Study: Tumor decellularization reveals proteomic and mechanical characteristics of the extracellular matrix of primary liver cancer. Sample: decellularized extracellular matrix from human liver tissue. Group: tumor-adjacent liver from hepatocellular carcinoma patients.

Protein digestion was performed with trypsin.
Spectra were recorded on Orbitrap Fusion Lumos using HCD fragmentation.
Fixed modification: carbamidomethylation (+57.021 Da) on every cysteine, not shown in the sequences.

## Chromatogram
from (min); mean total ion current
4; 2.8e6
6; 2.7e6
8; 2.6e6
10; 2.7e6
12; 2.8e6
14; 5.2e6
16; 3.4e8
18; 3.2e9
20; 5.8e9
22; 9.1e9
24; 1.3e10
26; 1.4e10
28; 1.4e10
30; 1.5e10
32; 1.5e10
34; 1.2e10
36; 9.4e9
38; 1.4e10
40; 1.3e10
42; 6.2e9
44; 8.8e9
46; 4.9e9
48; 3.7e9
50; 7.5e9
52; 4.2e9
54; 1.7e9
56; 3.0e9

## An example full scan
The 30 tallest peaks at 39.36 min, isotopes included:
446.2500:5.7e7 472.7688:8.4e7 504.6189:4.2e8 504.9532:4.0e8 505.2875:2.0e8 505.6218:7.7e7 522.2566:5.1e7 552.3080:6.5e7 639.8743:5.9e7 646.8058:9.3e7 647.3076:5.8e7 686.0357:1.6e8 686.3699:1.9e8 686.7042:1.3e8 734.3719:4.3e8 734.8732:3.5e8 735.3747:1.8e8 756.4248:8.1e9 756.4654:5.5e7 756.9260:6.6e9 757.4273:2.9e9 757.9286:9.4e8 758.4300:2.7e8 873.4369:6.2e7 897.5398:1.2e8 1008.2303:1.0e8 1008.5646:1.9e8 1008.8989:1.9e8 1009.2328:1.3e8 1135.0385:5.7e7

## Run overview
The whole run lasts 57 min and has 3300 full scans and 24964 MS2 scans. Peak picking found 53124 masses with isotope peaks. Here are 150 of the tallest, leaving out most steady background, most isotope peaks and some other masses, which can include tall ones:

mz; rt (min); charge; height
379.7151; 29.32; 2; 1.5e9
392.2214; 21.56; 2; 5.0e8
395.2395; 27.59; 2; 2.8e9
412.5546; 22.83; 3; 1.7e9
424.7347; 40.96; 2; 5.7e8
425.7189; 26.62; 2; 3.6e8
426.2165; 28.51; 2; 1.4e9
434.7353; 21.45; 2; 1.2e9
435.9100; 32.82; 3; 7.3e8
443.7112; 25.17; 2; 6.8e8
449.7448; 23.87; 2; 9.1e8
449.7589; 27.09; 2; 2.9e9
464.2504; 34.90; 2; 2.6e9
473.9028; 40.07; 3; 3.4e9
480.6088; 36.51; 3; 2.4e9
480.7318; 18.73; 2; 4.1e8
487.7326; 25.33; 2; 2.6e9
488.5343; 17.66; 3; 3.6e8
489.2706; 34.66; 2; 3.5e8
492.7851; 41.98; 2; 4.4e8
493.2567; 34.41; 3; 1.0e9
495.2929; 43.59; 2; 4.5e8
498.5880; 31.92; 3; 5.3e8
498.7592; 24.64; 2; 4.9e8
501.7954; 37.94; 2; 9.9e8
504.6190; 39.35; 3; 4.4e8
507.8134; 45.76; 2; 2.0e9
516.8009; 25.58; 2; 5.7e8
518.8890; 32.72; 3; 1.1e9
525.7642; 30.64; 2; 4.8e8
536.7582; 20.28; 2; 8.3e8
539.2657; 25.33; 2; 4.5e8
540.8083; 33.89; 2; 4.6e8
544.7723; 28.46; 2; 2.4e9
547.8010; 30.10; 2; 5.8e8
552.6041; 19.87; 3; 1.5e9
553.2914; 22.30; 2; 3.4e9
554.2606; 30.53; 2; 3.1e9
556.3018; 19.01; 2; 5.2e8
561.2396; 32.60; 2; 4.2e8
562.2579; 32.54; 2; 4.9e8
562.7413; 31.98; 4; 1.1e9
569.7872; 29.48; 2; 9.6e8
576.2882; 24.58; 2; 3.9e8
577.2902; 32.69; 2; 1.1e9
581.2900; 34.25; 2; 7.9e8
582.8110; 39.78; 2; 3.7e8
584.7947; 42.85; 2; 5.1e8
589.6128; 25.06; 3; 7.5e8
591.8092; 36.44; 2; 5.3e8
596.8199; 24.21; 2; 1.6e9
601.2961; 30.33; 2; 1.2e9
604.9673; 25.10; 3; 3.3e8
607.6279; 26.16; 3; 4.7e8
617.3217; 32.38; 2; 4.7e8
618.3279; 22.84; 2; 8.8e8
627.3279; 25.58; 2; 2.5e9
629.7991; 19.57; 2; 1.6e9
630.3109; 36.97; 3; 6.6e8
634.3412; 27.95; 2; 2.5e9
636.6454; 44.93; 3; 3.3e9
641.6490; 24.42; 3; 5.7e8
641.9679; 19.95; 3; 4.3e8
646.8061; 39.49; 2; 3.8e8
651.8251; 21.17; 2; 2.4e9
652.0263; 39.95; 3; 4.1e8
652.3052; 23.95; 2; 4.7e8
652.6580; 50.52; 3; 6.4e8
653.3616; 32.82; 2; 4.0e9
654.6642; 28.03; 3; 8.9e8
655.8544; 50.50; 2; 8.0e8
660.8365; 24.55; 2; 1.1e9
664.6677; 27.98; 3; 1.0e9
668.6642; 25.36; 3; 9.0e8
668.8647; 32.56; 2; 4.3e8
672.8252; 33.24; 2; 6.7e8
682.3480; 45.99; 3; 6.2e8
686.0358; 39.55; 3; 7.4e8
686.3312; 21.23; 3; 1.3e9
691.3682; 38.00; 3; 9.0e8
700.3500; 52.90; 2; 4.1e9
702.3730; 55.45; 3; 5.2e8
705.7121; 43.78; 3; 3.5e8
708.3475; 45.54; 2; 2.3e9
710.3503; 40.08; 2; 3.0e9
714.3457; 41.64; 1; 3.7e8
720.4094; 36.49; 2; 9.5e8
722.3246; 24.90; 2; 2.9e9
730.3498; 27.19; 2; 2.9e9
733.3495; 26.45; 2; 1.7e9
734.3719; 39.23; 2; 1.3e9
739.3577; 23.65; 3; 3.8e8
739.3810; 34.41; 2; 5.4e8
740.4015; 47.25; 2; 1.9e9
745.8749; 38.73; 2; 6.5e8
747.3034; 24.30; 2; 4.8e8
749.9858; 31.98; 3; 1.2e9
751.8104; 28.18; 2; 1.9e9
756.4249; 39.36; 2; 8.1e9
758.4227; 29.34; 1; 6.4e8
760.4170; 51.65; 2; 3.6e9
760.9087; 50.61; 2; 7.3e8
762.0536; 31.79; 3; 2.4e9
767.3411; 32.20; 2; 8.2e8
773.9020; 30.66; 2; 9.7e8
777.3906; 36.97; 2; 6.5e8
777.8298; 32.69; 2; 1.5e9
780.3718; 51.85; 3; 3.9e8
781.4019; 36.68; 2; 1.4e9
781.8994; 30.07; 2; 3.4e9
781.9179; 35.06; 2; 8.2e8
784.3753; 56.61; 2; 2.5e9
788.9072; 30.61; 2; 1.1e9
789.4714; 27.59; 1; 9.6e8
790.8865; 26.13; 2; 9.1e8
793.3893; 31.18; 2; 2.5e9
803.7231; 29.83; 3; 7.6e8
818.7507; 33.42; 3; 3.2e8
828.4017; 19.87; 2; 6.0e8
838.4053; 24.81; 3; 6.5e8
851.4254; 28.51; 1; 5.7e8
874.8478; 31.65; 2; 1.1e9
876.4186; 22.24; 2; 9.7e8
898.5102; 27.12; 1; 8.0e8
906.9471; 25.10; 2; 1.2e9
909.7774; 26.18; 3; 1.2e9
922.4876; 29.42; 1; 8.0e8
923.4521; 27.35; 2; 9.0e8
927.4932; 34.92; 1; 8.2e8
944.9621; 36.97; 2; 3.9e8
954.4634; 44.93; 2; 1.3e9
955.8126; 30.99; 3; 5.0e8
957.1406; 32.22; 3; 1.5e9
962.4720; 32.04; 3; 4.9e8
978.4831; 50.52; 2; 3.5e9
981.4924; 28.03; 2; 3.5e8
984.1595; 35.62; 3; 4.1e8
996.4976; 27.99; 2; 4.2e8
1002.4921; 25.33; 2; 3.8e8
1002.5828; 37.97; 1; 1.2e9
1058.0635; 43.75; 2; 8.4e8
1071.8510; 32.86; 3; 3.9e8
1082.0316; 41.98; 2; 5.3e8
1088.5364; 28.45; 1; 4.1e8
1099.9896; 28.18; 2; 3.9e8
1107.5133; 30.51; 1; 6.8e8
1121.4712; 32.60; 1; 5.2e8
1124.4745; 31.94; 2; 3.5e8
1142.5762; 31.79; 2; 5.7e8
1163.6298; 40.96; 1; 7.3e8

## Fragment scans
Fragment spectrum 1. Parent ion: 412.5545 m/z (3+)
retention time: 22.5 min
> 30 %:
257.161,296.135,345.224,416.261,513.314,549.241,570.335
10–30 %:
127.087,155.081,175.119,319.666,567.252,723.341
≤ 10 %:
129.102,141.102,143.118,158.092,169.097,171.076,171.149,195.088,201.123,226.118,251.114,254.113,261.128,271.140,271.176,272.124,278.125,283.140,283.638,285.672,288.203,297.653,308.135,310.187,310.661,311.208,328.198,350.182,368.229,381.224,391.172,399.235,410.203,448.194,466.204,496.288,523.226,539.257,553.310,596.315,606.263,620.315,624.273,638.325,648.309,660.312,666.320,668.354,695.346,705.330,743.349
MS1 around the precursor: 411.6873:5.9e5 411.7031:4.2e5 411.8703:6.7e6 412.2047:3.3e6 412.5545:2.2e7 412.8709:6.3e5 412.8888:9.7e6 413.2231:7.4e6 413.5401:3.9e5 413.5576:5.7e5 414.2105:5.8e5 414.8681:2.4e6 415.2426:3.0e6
Annotation: 175.119 = y1; 288.203 = y2; 345.224 = y3; 416.261 = y4; 513.314 = y5; 257.161 = y5^2; 570.335 = y6; 285.672 = y6^2; 296.135 = b3; 466.204 = b5; 567.252 = b6; 666.320 = b7; 723.341 = b8; 158.092 = y1-NH3; 271.176 = y2-NH3; 328.198 = y3-NH3; 399.235 = y4-NH3; 496.288 = y5-NH3; 553.310 = y6-NH3; 278.125 = b3-H2O; 391.172 = b4-H2O; 448.194 = b5-H2O; 549.241 = b6-H2O; 648.309 = b7-H2O; 705.330 = b8-H2O; 539.257 = a6; 638.325 = a7; 695.346 = a8; 127.087 = GP-CO internal; 141.102 = PA-CO internal; 155.081 = GP internal; 169.097 = PA internal; 171.076 = P[+15.9949]G internal; 195.088 = GH internal; 201.123 = TV internal; 226.118 = GPA internal; 251.114 = HP[+15.9949] internal; 254.113 = P[+15.9949]GT-H2O internal; 272.124 = P[+15.9949]GT internal; 283.140 = GPAG internal; 308.135 = GHP[+15.9949] internal
Likeliest peptide: TGHP[+15.9949]GTVGPAGIR - 75%
From: Collagen alpha-2(I) chain (COL1A2, P08123), if the peptide is right

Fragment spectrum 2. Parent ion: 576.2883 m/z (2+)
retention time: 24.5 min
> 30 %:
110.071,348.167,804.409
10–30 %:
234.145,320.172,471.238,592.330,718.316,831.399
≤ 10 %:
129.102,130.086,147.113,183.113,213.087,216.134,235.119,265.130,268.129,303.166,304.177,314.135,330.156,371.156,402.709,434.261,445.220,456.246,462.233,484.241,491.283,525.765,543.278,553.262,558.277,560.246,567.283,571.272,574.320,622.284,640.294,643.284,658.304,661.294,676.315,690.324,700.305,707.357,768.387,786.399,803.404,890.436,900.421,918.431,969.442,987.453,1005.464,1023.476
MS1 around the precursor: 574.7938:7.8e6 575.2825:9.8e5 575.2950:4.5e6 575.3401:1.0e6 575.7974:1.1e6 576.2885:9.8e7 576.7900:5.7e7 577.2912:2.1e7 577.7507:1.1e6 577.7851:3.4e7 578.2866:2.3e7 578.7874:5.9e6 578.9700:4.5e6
Annotation: 147.113 = y1; 234.145 = y2; 434.261 = y4; 491.283 = y5; 592.330 = y6; 707.357 = y7; 804.409 = y8; 402.709 = y8^2; 471.238 = y9^2; 348.167 = b3; 445.220 = b4; 560.246 = b5; 661.294 = b6; 718.316 = b7; 831.399 = b8; 918.431 = b9; 1005.464 = b10; 129.102 = y1-H2O; 130.086 = y1-NH3; 216.134 = y2-H2O; 303.166 = y3-H2O; 574.320 = y6-H2O; 690.324 = y7-NH3; 786.399 = y8-H2O; 462.233 = y9-H2O^2; 330.156 = b3-H2O; 643.284 = b6-H2O; 700.305 = b7-H2O; 900.421 = b9-H2O; 987.453 = b10-H2O; 183.113 = a2; 320.172 = a3; 803.404 = a8; 890.436 = a9; 567.283 = parent-H2O^2; 213.087 = PD internal; 235.119 = HP internal; 314.135 = PDT internal; 371.156 = PDTG internal; 484.241 = PDTGI internal; 571.272 = PDTGIS internal; 110.071 = Imm-H
Likeliest peptide: [-17.0265]-QVHPDTGISSK - 99%
From: Histone H2B type 1-D (H2BC5, P58876) (or a close relative)

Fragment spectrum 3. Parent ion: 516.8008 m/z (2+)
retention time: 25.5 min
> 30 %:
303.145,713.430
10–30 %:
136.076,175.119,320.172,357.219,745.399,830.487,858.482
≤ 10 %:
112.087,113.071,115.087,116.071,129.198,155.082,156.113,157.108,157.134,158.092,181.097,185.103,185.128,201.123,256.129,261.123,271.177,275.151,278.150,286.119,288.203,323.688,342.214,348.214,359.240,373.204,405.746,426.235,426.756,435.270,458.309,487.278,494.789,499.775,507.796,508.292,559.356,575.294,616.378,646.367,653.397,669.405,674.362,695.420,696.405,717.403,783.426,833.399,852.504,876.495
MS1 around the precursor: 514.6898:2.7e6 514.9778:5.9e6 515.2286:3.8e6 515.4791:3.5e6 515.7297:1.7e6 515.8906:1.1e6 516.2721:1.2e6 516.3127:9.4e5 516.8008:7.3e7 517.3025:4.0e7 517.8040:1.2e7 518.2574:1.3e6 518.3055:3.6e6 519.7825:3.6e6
Annotation: 175.119 = y1; 288.203 = y2; 359.240 = y3; 458.309 = y4; 559.356 = y5; 616.378 = y6; 713.430 = y7; 357.219 = y7^2; 435.270 = y8^2; 320.172 = b2; 575.294 = b5; 674.362 = b6; 745.399 = b7; 373.204 = b7^2; 858.482 = b8; 157.108 = y1-H2O; 158.092 = y1-NH3; 271.177 = y2-NH3; 342.214 = y3-NH3; 695.420 = y7-H2O; 696.405 = y7-NH3; 348.214 = y7-H2O^2; 852.504 = y8-NH3; 426.756 = y8-NH3^2; 303.145 = b2-NH3; 646.367 = a6; 717.403 = a7; 830.487 = a8; 507.796 = parent-H2O^2; 508.292 = parent-NH3^2; 155.082 = PG internal; 157.134 = AL-CO internal; 185.128 = AL internal; 201.123 = TV internal; 256.129 = PGT internal; 426.235 = PGTVA internal; 112.087 = Imm-R-NH3; 136.076 = Imm-Y
Likeliest peptide: YRPGTVALR - 99%
From: Histone H3.3 (H3-3A, P84243) (or a close relative)

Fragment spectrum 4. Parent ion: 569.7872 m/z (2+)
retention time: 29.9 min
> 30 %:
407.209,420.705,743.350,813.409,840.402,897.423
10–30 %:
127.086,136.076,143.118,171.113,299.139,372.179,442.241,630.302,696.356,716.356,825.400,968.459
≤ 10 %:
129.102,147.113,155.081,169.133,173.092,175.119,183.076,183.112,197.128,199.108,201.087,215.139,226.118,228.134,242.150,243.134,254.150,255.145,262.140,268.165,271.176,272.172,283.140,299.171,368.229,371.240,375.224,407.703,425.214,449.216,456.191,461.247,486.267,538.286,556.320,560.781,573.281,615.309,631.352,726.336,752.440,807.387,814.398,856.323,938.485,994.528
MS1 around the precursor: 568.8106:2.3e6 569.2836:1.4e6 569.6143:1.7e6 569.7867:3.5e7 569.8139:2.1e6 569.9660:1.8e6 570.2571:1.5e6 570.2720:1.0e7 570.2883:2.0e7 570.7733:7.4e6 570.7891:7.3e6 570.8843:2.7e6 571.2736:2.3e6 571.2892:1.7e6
Annotation: 147.113 = y1; 262.140 = y2; 375.224 = y3; 538.286 = y4; 696.356 = y6; 825.400 = y7; 938.485 = y8; 201.087 = b2; 129.102 = y1-H2O; 807.387 = y7-H2O; 183.076 = b2-H2O; 173.092 = a2; 560.781 = parent-H2O^2; 136.076 = Imm-Y
Likeliest peptide: EAIEGTYIDK - 90%
From: Small ribosomal subunit protein uS17 (RPS11, P62280)

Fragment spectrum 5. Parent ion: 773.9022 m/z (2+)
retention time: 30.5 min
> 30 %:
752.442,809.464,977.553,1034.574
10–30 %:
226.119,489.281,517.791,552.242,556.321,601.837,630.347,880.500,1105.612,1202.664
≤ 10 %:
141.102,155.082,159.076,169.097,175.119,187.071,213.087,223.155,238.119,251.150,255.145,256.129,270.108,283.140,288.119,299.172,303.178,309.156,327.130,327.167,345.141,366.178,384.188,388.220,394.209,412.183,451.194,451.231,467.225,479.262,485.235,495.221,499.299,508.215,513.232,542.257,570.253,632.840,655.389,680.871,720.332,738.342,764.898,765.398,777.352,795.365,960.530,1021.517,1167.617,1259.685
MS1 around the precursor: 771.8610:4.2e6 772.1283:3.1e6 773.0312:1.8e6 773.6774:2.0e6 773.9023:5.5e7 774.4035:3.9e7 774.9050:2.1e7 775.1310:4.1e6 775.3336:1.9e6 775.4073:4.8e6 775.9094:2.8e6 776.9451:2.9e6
Annotation: 175.119 = y1; 303.178 = y3; 499.299 = y5; 556.321 = y6; 655.389 = y7; 752.442 = y8; 809.464 = y9; 880.500 = y10; 977.553 = y11; 489.281 = y11^2; 1034.574 = y12; 517.791 = y12^2; 1105.612 = y13; 1202.664 = y14; 601.837 = y14^2; 1259.685 = y15; 630.347 = y15^2; 680.871 = y16^2; 187.071 = b2; 288.119 = b3; 345.141 = b4; 513.232 = b6; 570.253 = b7; 738.342 = b9; 795.365 = b10; 960.530 = y11-NH3; 270.108 = b3-H2O; 327.130 = b4-H2O; 495.221 = b6-H2O; 552.242 = b7-H2O; 720.332 = b9-H2O; 777.352 = b10-H2O; 159.076 = a2; 485.235 = a6; 542.257 = a7; 764.898 = parent-H2O^2; 141.102 = PA-CO internal; 155.082 = GP internal; 169.097 = PA internal; 226.119 = GPA internal; 238.119 = TGP-H2O internal; 256.129 = TGP internal; 283.140 = GPAG internal; 327.167 = TGPA internal; 394.209 = PAGPA internal; 451.231 = PAGPAG internal; 479.262 = PAGPVG internal; 765.398 = parent-H2O^2 iso1
Likeliest peptide: GETGPAGPAGPVGPVGAR - 99%
From: Collagen alpha-1(I) chain (COL1A1, P02452)

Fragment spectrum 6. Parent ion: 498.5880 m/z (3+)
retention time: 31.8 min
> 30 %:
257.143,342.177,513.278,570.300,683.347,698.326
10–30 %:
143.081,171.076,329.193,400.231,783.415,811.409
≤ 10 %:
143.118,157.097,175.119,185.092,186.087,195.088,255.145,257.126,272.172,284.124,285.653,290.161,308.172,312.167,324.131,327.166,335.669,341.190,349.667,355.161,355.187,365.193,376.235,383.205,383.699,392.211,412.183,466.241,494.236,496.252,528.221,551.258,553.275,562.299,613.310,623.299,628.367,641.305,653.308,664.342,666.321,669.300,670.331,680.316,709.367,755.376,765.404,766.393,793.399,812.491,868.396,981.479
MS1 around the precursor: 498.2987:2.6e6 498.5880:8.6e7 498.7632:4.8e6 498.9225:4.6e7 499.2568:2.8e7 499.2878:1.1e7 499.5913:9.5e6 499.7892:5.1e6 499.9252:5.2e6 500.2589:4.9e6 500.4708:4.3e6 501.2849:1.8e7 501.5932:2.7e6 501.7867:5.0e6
Annotation: 698.326 = y5; 349.667 = y5^2; 811.409 = y6; 186.087 = b2; 683.347 = b7; 680.316 = y5-H2O; 793.399 = y6-H2O; 666.321 = b7-NH3
Likeliest peptide: QGGPLMVIVEYCK - 50%
From: Vascular endothelial growth factor receptor 1 (FLT1, P17948), if the peptide is right

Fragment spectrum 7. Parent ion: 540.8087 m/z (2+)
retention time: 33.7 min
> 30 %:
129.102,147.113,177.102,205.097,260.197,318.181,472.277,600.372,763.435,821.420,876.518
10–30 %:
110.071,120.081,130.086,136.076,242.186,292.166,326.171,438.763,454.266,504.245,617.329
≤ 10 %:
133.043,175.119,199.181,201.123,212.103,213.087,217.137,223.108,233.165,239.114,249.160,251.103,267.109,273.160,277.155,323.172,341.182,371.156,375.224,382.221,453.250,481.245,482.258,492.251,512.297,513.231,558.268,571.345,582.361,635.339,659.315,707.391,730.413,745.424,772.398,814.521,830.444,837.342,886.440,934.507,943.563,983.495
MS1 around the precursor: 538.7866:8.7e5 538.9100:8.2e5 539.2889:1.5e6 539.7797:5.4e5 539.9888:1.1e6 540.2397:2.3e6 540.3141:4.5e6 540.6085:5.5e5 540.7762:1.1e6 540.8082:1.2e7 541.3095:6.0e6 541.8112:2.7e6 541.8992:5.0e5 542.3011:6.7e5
Annotation: 147.113 = y1; 260.197 = y2; 375.224 = y3; 472.277 = y4; 600.372 = y5; 763.435 = y6; 382.221 = y6^2; 876.518 = y7; 438.763 = y7^2; 512.297 = y8^2; 205.097 = b2; 318.181 = b3; 481.245 = b4; 821.420 = b7; 934.507 = b8; 129.102 = y1-H2O; 130.086 = y1-NH3; 242.186 = y2-H2O; 454.266 = y4-H2O; 582.361 = y5-H2O; 745.424 = y6-H2O; 177.102 = a2; 453.250 = a4; 213.087 = PD internal; 249.160 = IY-CO internal; 277.155 = IY internal; 292.166 = YK internal; 326.171 = PDL internal; 341.182 = KPD internal; 504.245 = YKPD internal; 120.081 = Imm-F; 136.076 = Imm-Y
Likeliest peptide: GFIYKPDLK - 99%
From: Fibrillin-1 (FBN1, P35555)

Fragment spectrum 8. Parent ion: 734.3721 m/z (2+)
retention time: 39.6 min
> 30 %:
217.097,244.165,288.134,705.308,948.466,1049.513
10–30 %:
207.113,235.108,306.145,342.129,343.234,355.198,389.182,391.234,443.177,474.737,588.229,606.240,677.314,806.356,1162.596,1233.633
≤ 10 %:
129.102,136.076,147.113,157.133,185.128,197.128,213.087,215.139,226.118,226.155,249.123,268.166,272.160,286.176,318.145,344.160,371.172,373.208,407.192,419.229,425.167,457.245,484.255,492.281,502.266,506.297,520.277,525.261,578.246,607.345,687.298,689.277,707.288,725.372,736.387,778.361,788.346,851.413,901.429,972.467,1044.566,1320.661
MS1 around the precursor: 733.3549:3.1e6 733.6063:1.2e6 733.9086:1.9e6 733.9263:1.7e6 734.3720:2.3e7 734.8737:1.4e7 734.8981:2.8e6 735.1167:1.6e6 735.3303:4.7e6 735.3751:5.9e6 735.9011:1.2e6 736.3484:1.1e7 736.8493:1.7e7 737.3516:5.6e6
Annotation: 147.113 = y1; 244.165 = y2; 343.234 = y3; 506.297 = y4; 607.345 = y5; 736.387 = y6; 851.413 = y7; 948.466 = y8; 474.737 = y8^2; 1049.513 = y9; 525.261 = y9^2; 1162.596 = y10; 1233.633 = y11; 1320.661 = y12; 235.108 = b2; 306.145 = b3; 419.229 = b4; 520.277 = b5; 129.102 = y1-H2O; 226.155 = y2-H2O; 217.097 = b2-H2O; 288.134 = b3-H2O; 502.266 = b5-H2O; 207.113 = a2; 391.234 = a4; 492.281 = a5; 725.372 = parent-H2O^2; 157.133 = AL-CO internal; 185.128 = AL internal; 197.128 = VP internal; 213.087 = PD internal; 215.139 = LT internal; 268.166 = ALT-H2O internal; 272.160 = SAL internal; 286.176 = ALT internal; 342.129 = PDE internal; 373.208 = SALT internal; 443.177 = TPDE internal; 606.240 = PDETY internal; 705.308 = PDETYV internal; 136.076 = Imm-Y
Likeliest peptide: FSALTPDETYVPK - 99%
From: Albumin (ALB, P02769, Bos taurus), a common contaminant

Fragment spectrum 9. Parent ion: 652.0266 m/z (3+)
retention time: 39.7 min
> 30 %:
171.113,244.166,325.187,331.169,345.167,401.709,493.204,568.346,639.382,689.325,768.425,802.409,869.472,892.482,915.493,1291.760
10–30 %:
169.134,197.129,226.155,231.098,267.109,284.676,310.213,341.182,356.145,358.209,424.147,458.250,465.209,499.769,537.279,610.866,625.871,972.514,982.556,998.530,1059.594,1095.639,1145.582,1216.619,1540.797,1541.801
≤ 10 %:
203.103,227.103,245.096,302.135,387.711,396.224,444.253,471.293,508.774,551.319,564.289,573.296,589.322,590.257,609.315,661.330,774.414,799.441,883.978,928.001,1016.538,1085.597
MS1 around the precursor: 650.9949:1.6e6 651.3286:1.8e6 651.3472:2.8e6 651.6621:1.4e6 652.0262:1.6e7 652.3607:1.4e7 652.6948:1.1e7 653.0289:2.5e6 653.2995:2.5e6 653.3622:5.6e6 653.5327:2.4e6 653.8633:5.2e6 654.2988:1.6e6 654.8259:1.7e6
Annotation: 244.166 = y2; 358.209 = y3; 471.293 = y4; 568.346 = y5; 284.676 = y5^2; 639.382 = y6; 768.425 = y7; 869.472 = y8; 982.556 = y9; 1095.639 = y10; 1291.760 = y12; 892.482 = y16^2; 928.001 = y17^2; 171.113 = b2; 972.514 = b9; 1085.597 = b10; 226.155 = y2-H2O; 341.182 = y3-NH3; 551.319 = y5-NH3; 169.134 = PV-CO internal; 197.129 = PV internal; 203.103 = TE-CO internal; 227.103 = PE internal; 231.098 = TE internal; 267.109 = EH internal; 302.135 = TEA internal; 310.213 = PVL internal; 325.187 = PLN internal; 356.145 = PEE internal; 396.224 = APLN internal; 493.204 = PEEH internal; 590.257 = PEEHP internal; 689.325 = PEEHPV internal
Likeliest peptide: VAPEEHPVLLTEAPLNPK - 99%
From: Actin, cytoplasmic 1 (ACTB, P60709) (or a close relative)

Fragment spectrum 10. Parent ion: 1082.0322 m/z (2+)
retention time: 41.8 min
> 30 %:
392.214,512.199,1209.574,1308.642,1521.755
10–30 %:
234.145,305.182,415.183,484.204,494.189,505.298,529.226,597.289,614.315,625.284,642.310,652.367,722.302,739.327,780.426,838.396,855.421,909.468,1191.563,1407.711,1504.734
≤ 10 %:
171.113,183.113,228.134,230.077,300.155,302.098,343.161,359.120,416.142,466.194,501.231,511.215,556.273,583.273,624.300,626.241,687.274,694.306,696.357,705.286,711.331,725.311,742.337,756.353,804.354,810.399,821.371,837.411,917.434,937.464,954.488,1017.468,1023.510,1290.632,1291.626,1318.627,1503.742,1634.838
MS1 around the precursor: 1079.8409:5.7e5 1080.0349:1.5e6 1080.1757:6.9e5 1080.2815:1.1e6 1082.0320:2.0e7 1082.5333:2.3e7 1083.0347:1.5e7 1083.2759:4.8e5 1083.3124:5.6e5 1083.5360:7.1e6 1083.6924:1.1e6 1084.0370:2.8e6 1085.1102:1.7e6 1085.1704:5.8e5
Annotation: 234.145 = y2; 305.182 = y3; 392.214 = y4; 505.298 = y5; 652.367 = y6; 780.426 = y7; 909.468 = y8; 1023.510 = y9; 1209.574 = y11; 1308.642 = y12; 1407.711 = y13; 1521.755 = y14; 1634.838 = y15; 171.113 = b2; 300.155 = b3; 415.183 = b4; 529.226 = b5; 642.310 = b6; 756.353 = b7; 855.421 = b8; 954.488 = b9; 1191.563 = y11-H2O; 1290.632 = y12-H2O; 1291.626 = y12-NH3; 1503.742 = y14-H2O; 1504.734 = y14-NH3; 511.215 = b5-H2O; 512.199 = b5-NH3; 624.300 = b6-H2O; 625.284 = b6-NH3; 739.327 = b7-NH3; 837.411 = b8-H2O; 838.396 = b8-NH3; 937.464 = b9-NH3; 501.231 = a5; 614.315 = a6; 228.134 = NI internal; 230.077 = DN internal; 302.098 = GED internal; 343.161 = DNI internal; 359.120 = EDN internal; 416.142 = GEDN internal
Likeliest peptide: LGEDNINVVEGNEQFISASK - 99%
From: Serine protease 1 (PRSS1, P00760, Bos taurus), a common contaminant

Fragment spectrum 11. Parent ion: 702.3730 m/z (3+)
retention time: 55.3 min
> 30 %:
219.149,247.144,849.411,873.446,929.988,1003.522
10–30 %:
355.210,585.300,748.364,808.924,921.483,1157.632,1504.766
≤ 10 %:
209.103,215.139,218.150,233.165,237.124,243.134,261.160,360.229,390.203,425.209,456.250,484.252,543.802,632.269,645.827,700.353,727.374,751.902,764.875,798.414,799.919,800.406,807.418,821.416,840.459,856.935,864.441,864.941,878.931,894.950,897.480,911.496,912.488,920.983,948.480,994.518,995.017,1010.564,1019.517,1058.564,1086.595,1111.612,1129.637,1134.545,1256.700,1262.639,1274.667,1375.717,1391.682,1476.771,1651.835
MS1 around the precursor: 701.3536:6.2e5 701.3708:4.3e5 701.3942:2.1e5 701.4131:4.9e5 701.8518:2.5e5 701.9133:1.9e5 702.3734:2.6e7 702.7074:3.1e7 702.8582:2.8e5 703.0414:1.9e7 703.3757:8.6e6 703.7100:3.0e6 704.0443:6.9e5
Annotation: 218.150 = y2; 355.210 = y3; 484.252 = y4; 585.300 = y5; 748.364 = y6; 849.411 = y7; 425.209 = y7^2; 948.480 = y8; 1019.517 = y9; 1134.545 = y10; 645.827 = y11^2; 751.902 = y13^2; 808.924 = y14^2; 873.446 = y15^2; 929.988 = y16^2; 1003.522 = y17^2; 247.144 = b2; 360.229 = b3; 1086.595 = b9; 543.802 = b9^2; 1157.632 = b10; 1256.700 = b11; 799.919 = y14-H2O^2; 800.406 = y14-NH3^2; 864.441 = y15-H2O^2; 920.983 = y16-H2O^2; 921.483 = y16-NH3^2; 994.518 = y17-H2O^2; 995.017 = y17-NH3^2; 219.149 = a2; 1129.637 = a10; 209.103 = HA internal; 215.139 = LE-CO internal; 233.165 = FL-CO internal; 243.134 = LE internal; 261.160 = FL internal; 390.203 = FLE internal; 864.941 = y15-H2O^2 iso1
Likeliest peptide: VFLENVIRDAVTYTEHAK - 99%
From: Histone H4 (H4C1, P62805)

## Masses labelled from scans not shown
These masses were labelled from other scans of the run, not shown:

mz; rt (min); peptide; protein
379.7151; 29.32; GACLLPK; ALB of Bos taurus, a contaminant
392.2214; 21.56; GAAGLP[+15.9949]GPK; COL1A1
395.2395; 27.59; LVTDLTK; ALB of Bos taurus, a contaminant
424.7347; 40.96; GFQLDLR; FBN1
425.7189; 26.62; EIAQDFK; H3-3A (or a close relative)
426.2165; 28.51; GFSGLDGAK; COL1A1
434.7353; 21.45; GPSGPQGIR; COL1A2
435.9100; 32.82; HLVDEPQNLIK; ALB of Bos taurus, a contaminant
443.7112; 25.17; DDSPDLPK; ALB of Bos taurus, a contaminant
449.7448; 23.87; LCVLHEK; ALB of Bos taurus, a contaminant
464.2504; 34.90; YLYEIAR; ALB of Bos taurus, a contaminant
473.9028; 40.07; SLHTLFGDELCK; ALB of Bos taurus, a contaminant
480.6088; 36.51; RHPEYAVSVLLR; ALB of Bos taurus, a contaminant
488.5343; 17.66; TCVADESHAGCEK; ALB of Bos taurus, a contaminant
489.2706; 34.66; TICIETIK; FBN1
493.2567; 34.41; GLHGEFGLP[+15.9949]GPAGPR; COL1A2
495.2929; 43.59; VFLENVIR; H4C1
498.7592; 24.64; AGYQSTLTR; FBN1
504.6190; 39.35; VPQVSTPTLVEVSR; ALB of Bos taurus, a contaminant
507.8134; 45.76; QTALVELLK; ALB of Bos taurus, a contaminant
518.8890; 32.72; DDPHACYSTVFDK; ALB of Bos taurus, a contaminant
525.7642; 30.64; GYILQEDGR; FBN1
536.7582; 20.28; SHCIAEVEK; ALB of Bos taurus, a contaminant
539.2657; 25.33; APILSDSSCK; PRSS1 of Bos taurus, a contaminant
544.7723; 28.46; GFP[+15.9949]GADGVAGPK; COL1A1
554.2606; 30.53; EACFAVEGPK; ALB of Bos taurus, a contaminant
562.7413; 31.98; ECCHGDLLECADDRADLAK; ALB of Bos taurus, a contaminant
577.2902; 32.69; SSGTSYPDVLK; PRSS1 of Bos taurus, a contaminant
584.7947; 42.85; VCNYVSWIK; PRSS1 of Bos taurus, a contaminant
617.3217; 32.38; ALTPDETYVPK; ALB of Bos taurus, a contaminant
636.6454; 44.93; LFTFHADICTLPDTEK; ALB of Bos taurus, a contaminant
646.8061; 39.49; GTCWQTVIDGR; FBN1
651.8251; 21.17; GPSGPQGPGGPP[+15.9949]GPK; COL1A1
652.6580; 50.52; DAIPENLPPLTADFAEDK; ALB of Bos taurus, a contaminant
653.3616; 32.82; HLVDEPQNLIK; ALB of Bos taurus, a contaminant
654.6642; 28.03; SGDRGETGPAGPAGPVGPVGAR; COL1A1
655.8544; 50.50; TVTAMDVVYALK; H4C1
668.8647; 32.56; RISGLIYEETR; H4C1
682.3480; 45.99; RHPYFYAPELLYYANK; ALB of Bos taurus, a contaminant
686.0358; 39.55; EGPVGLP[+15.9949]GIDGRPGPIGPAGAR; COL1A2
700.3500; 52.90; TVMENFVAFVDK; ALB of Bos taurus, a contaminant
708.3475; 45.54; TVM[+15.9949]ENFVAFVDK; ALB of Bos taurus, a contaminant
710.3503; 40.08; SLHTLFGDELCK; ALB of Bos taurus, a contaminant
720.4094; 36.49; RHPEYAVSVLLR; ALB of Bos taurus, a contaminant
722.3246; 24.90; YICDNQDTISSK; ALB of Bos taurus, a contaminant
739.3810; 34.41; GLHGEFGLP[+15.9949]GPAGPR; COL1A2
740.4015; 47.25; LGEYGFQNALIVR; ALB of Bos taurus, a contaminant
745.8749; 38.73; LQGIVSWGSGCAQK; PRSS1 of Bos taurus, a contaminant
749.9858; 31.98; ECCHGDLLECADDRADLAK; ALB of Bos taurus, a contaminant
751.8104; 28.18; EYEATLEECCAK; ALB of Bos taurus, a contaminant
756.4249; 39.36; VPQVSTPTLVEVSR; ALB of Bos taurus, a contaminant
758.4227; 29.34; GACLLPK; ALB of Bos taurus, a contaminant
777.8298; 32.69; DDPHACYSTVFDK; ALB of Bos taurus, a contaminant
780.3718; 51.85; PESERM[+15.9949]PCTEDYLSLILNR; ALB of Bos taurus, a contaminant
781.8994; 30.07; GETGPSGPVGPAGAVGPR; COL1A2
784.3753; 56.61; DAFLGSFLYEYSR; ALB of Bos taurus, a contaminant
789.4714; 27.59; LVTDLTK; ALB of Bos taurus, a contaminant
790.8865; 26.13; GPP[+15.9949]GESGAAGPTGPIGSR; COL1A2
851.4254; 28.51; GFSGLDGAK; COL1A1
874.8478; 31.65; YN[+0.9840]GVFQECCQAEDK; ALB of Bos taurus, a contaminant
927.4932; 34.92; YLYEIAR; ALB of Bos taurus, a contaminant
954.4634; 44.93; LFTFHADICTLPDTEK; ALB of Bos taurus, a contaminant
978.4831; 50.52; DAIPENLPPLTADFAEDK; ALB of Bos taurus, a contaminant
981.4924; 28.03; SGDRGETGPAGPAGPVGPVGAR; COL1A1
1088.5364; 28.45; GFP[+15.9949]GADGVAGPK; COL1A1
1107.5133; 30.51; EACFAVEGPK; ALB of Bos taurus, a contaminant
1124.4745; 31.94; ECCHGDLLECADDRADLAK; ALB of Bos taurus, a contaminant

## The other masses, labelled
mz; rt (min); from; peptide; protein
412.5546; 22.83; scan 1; TGHP[+15.9949]GTVGPAGIR (uncertain); COL1A2, if the peptide is right
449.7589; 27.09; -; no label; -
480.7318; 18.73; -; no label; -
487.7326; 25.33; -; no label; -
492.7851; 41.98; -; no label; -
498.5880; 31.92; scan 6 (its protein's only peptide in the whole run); QGGPLMVIVEYCK (uncertain); FLT1, if the peptide is right (rests on one peptide)
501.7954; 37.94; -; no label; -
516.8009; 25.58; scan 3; YRPGTVALR; H3-3A (or a close relative)
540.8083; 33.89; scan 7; GFIYKPDLK; FBN1
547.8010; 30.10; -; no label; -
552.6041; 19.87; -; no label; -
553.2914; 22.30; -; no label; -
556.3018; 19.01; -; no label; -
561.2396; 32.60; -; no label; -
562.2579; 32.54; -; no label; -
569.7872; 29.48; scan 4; EAIEGTYIDK; RPS11
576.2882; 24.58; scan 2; [-17.0265]-QVHPDTGISSK; H2BC5 (or a close relative)
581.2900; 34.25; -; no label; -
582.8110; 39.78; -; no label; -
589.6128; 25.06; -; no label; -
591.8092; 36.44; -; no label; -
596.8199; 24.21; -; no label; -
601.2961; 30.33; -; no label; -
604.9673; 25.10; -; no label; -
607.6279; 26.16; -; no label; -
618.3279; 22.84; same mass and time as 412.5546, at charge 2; TGHP[+15.9949]GTVGPAGIR (uncertain); COL1A2, if the peptide is right
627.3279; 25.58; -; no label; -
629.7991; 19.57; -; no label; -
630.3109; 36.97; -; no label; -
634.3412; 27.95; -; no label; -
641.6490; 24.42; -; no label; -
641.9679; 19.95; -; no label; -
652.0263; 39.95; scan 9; VAPEEHPVLLTEAPLNPK; ACTB (or a close relative)
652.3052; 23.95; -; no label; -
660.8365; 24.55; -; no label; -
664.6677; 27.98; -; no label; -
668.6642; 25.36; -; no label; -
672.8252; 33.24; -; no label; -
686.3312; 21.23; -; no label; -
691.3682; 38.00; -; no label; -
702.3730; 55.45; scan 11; VFLENVIRDAVTYTEHAK; H4C1
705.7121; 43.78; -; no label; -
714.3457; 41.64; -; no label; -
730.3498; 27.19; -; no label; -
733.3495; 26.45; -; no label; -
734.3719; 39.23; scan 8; FSALTPDETYVPK; ALB of Bos taurus, a contaminant
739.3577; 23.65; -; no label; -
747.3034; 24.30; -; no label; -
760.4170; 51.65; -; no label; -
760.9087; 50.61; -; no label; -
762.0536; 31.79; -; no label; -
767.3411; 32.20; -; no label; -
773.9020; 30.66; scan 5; GETGPAGPAGPVGPVGAR; COL1A1
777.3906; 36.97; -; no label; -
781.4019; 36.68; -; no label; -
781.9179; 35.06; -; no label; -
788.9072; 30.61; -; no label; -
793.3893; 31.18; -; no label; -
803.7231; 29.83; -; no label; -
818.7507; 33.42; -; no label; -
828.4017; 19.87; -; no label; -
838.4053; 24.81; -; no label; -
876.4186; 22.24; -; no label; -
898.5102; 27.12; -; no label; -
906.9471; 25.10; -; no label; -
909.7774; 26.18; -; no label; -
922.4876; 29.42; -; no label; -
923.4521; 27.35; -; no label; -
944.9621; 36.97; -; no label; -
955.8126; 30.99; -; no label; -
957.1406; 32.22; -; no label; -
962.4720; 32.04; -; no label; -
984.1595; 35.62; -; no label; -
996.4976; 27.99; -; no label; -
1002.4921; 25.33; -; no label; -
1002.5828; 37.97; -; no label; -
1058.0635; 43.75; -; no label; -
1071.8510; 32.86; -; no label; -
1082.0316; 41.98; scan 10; LGEDNINVVEGNEQFISASK; PRSS1 of Bos taurus, a contaminant
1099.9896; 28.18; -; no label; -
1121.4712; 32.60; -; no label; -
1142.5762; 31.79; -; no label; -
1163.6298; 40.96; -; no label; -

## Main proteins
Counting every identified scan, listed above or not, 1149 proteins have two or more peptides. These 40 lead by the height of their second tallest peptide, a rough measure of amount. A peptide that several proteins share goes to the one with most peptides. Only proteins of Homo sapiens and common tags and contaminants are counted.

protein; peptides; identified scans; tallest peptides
Albumin (ALB, P02769, Bos taurus), a common contaminant; 144; 442; 8.1e9 5.8e9 4.1e9
Collagen alpha-1(I) chain (COL1A1, P02452); 42; 86; 2.4e9 2.4e9 1.4e9
Collagen alpha-2(I) chain (COL1A2, P08123); 35; 64; 3.4e9 1.7e9 1.2e9
Serine protease 1 (PRSS1, P00760, Bos taurus), a common contaminant; 35; 68; 1.1e9 6.5e8 6.0e8
Histone H4 (H4C1, P62805); 19; 43; 8.0e8 5.2e8 4.5e8
Fibrillin-1 (FBN1, P35555); 143; 256; 5.7e8 4.9e8 4.8e8
Histone H3.3 (H3-3A, P84243) (or a close relative); 16; 21; 5.7e8 4.8e8 3.6e8
Actin, cytoplasmic 1 (ACTB, P60709); 51; 119; 4.1e8 4.1e8 4.1e8
Histone H2B type 1-D (H2BC5, P58876) (or a close relative); 9; 24; 9.1e8 3.9e8 3.1e8
Histone H2A type 1-B/E (H2AC4, P04908) (or a close relative); 9; 14; 4.1e8 3.6e8 1.8e8
Elongation factor 1-alpha 1 (EEF1A1, P68104) (or a close relative); 45; 90; 3.1e8 3.0e8 2.1e8
Collagen alpha-1(III) chain (COL3A1, P02461); 33; 59; 3.2e8 3.0e8 9.8e7
Histone H1.4 (H1-4, P10412); 6; 7; 3.0e8 2.2e8 7.0e7
Hemoglobin subunit beta (HBB, P68871); 17; 34; 2.6e8 2.1e8 1.6e8
Collagen alpha-1(VI) chain (COL6A1, P12109); 51; 76; 1.9e8 1.9e8 1.3e8
Collagen alpha-3(VI) chain (COL6A3, P12111); 120; 167; 1.8e8 1.8e8 1.6e8
Tubulin alpha-1A chain (TUBA1A, Q71U36) (or a close relative); 32; 58; 2.1e8 1.7e8 1.6e8
Tubulin beta-4B chain (TUBB4B, P68371); 40; 89; 1.9e8 1.4e8 1.0e8
Heat shock protein HSP 90-alpha (HSP90AA1, P07900); 35; 57; 1.5e8 1.4e8 8.5e7
Hemoglobin subunit alpha (HBA1, P69905); 13; 32; 1.5e8 1.4e8 1.1e8
Profilin-1 (PFN1, P07737); 12; 23; 1.5e8 1.4e8 4.5e7
Collagen alpha-2(VI) chain (COL6A2, P12110); 42; 65; 1.7e8 1.3e8 1.3e8
Transforming growth factor-beta-induced protein ig-h3 (TGFBI, Q15582); 43; 75; 1.4e8 1.2e8 1.1e8
Hydroxymethylglutaryl-CoA synthase, mitochondrial (HMGCS2, P54868); 41; 59; 1.5e8 1.2e8 9.4e7
Peptidyl-prolyl cis-trans isomerase A (PPIA, P62937); 13; 19; 1.4e8 1.2e8 8.3e7
Ubiquitin-ribosomal protein eL40 fusion protein (UBA52, P62987); 9; 14; 2.8e8 1.2e8 1.1e8
Serotransferrin (TF, P02787); 33; 54; 1.3e8 1.1e8 9.4e7
Collagen alpha-2(IV) chain (COL4A2, P08572); 16; 20; 1.1e8 1.1e8 2.7e7
Histone H1.5 (H1-5, P16401); 4; 5; 1.7e8 1.0e8 6.2e7
Inhibin beta E chain (INHBE, P58166); 16; 30; 1.2e8 9.4e7 3.7e7
ATP synthase F(1) complex subunit alpha, mitochondrial (ATP5F1A, P25705); 32; 46; 1.5e8 9.3e7 6.8e7
Heat shock protein beta-1 (HSPB1, P04792); 19; 29; 1.0e8 8.1e7 4.7e7
Heat shock cognate 71 kDa protein (HSPA8, P11142); 23; 46; 8.8e7 7.9e7 6.2e7
Aldo-keto reductase family 1 member C1 (AKR1C1, Q04828); 23; 40; 8.3e7 7.8e7 7.4e7
Tubulin beta chain (TUBB, P07437); 6; 12; 9.1e7 7.6e7 7.0e7
All-trans-retinol dehydrogenase [NAD(+)] ADH1B (ADH1B, P00325); 22; 30; 8.1e7 7.3e7 5.6e7
Flavin-containing monooxygenase 5 (FMO5, P49326); 26; 30; 6.9e7 6.8e7 5.1e7
Small ribosomal subunit protein uS5 (RPS2, P15880); 10; 14; 7.0e7 6.5e7 3.2e7
Carbamoyl-phosphate synthase [ammonia], mitochondrial (CPS1, P31327); 69; 98; 1.2e8 6.3e7 5.8e7
Isocitrate dehydrogenase [NADP], mitochondrial (IDH2, P48735); 29; 43; 8.6e7 6.3e7 5.3e7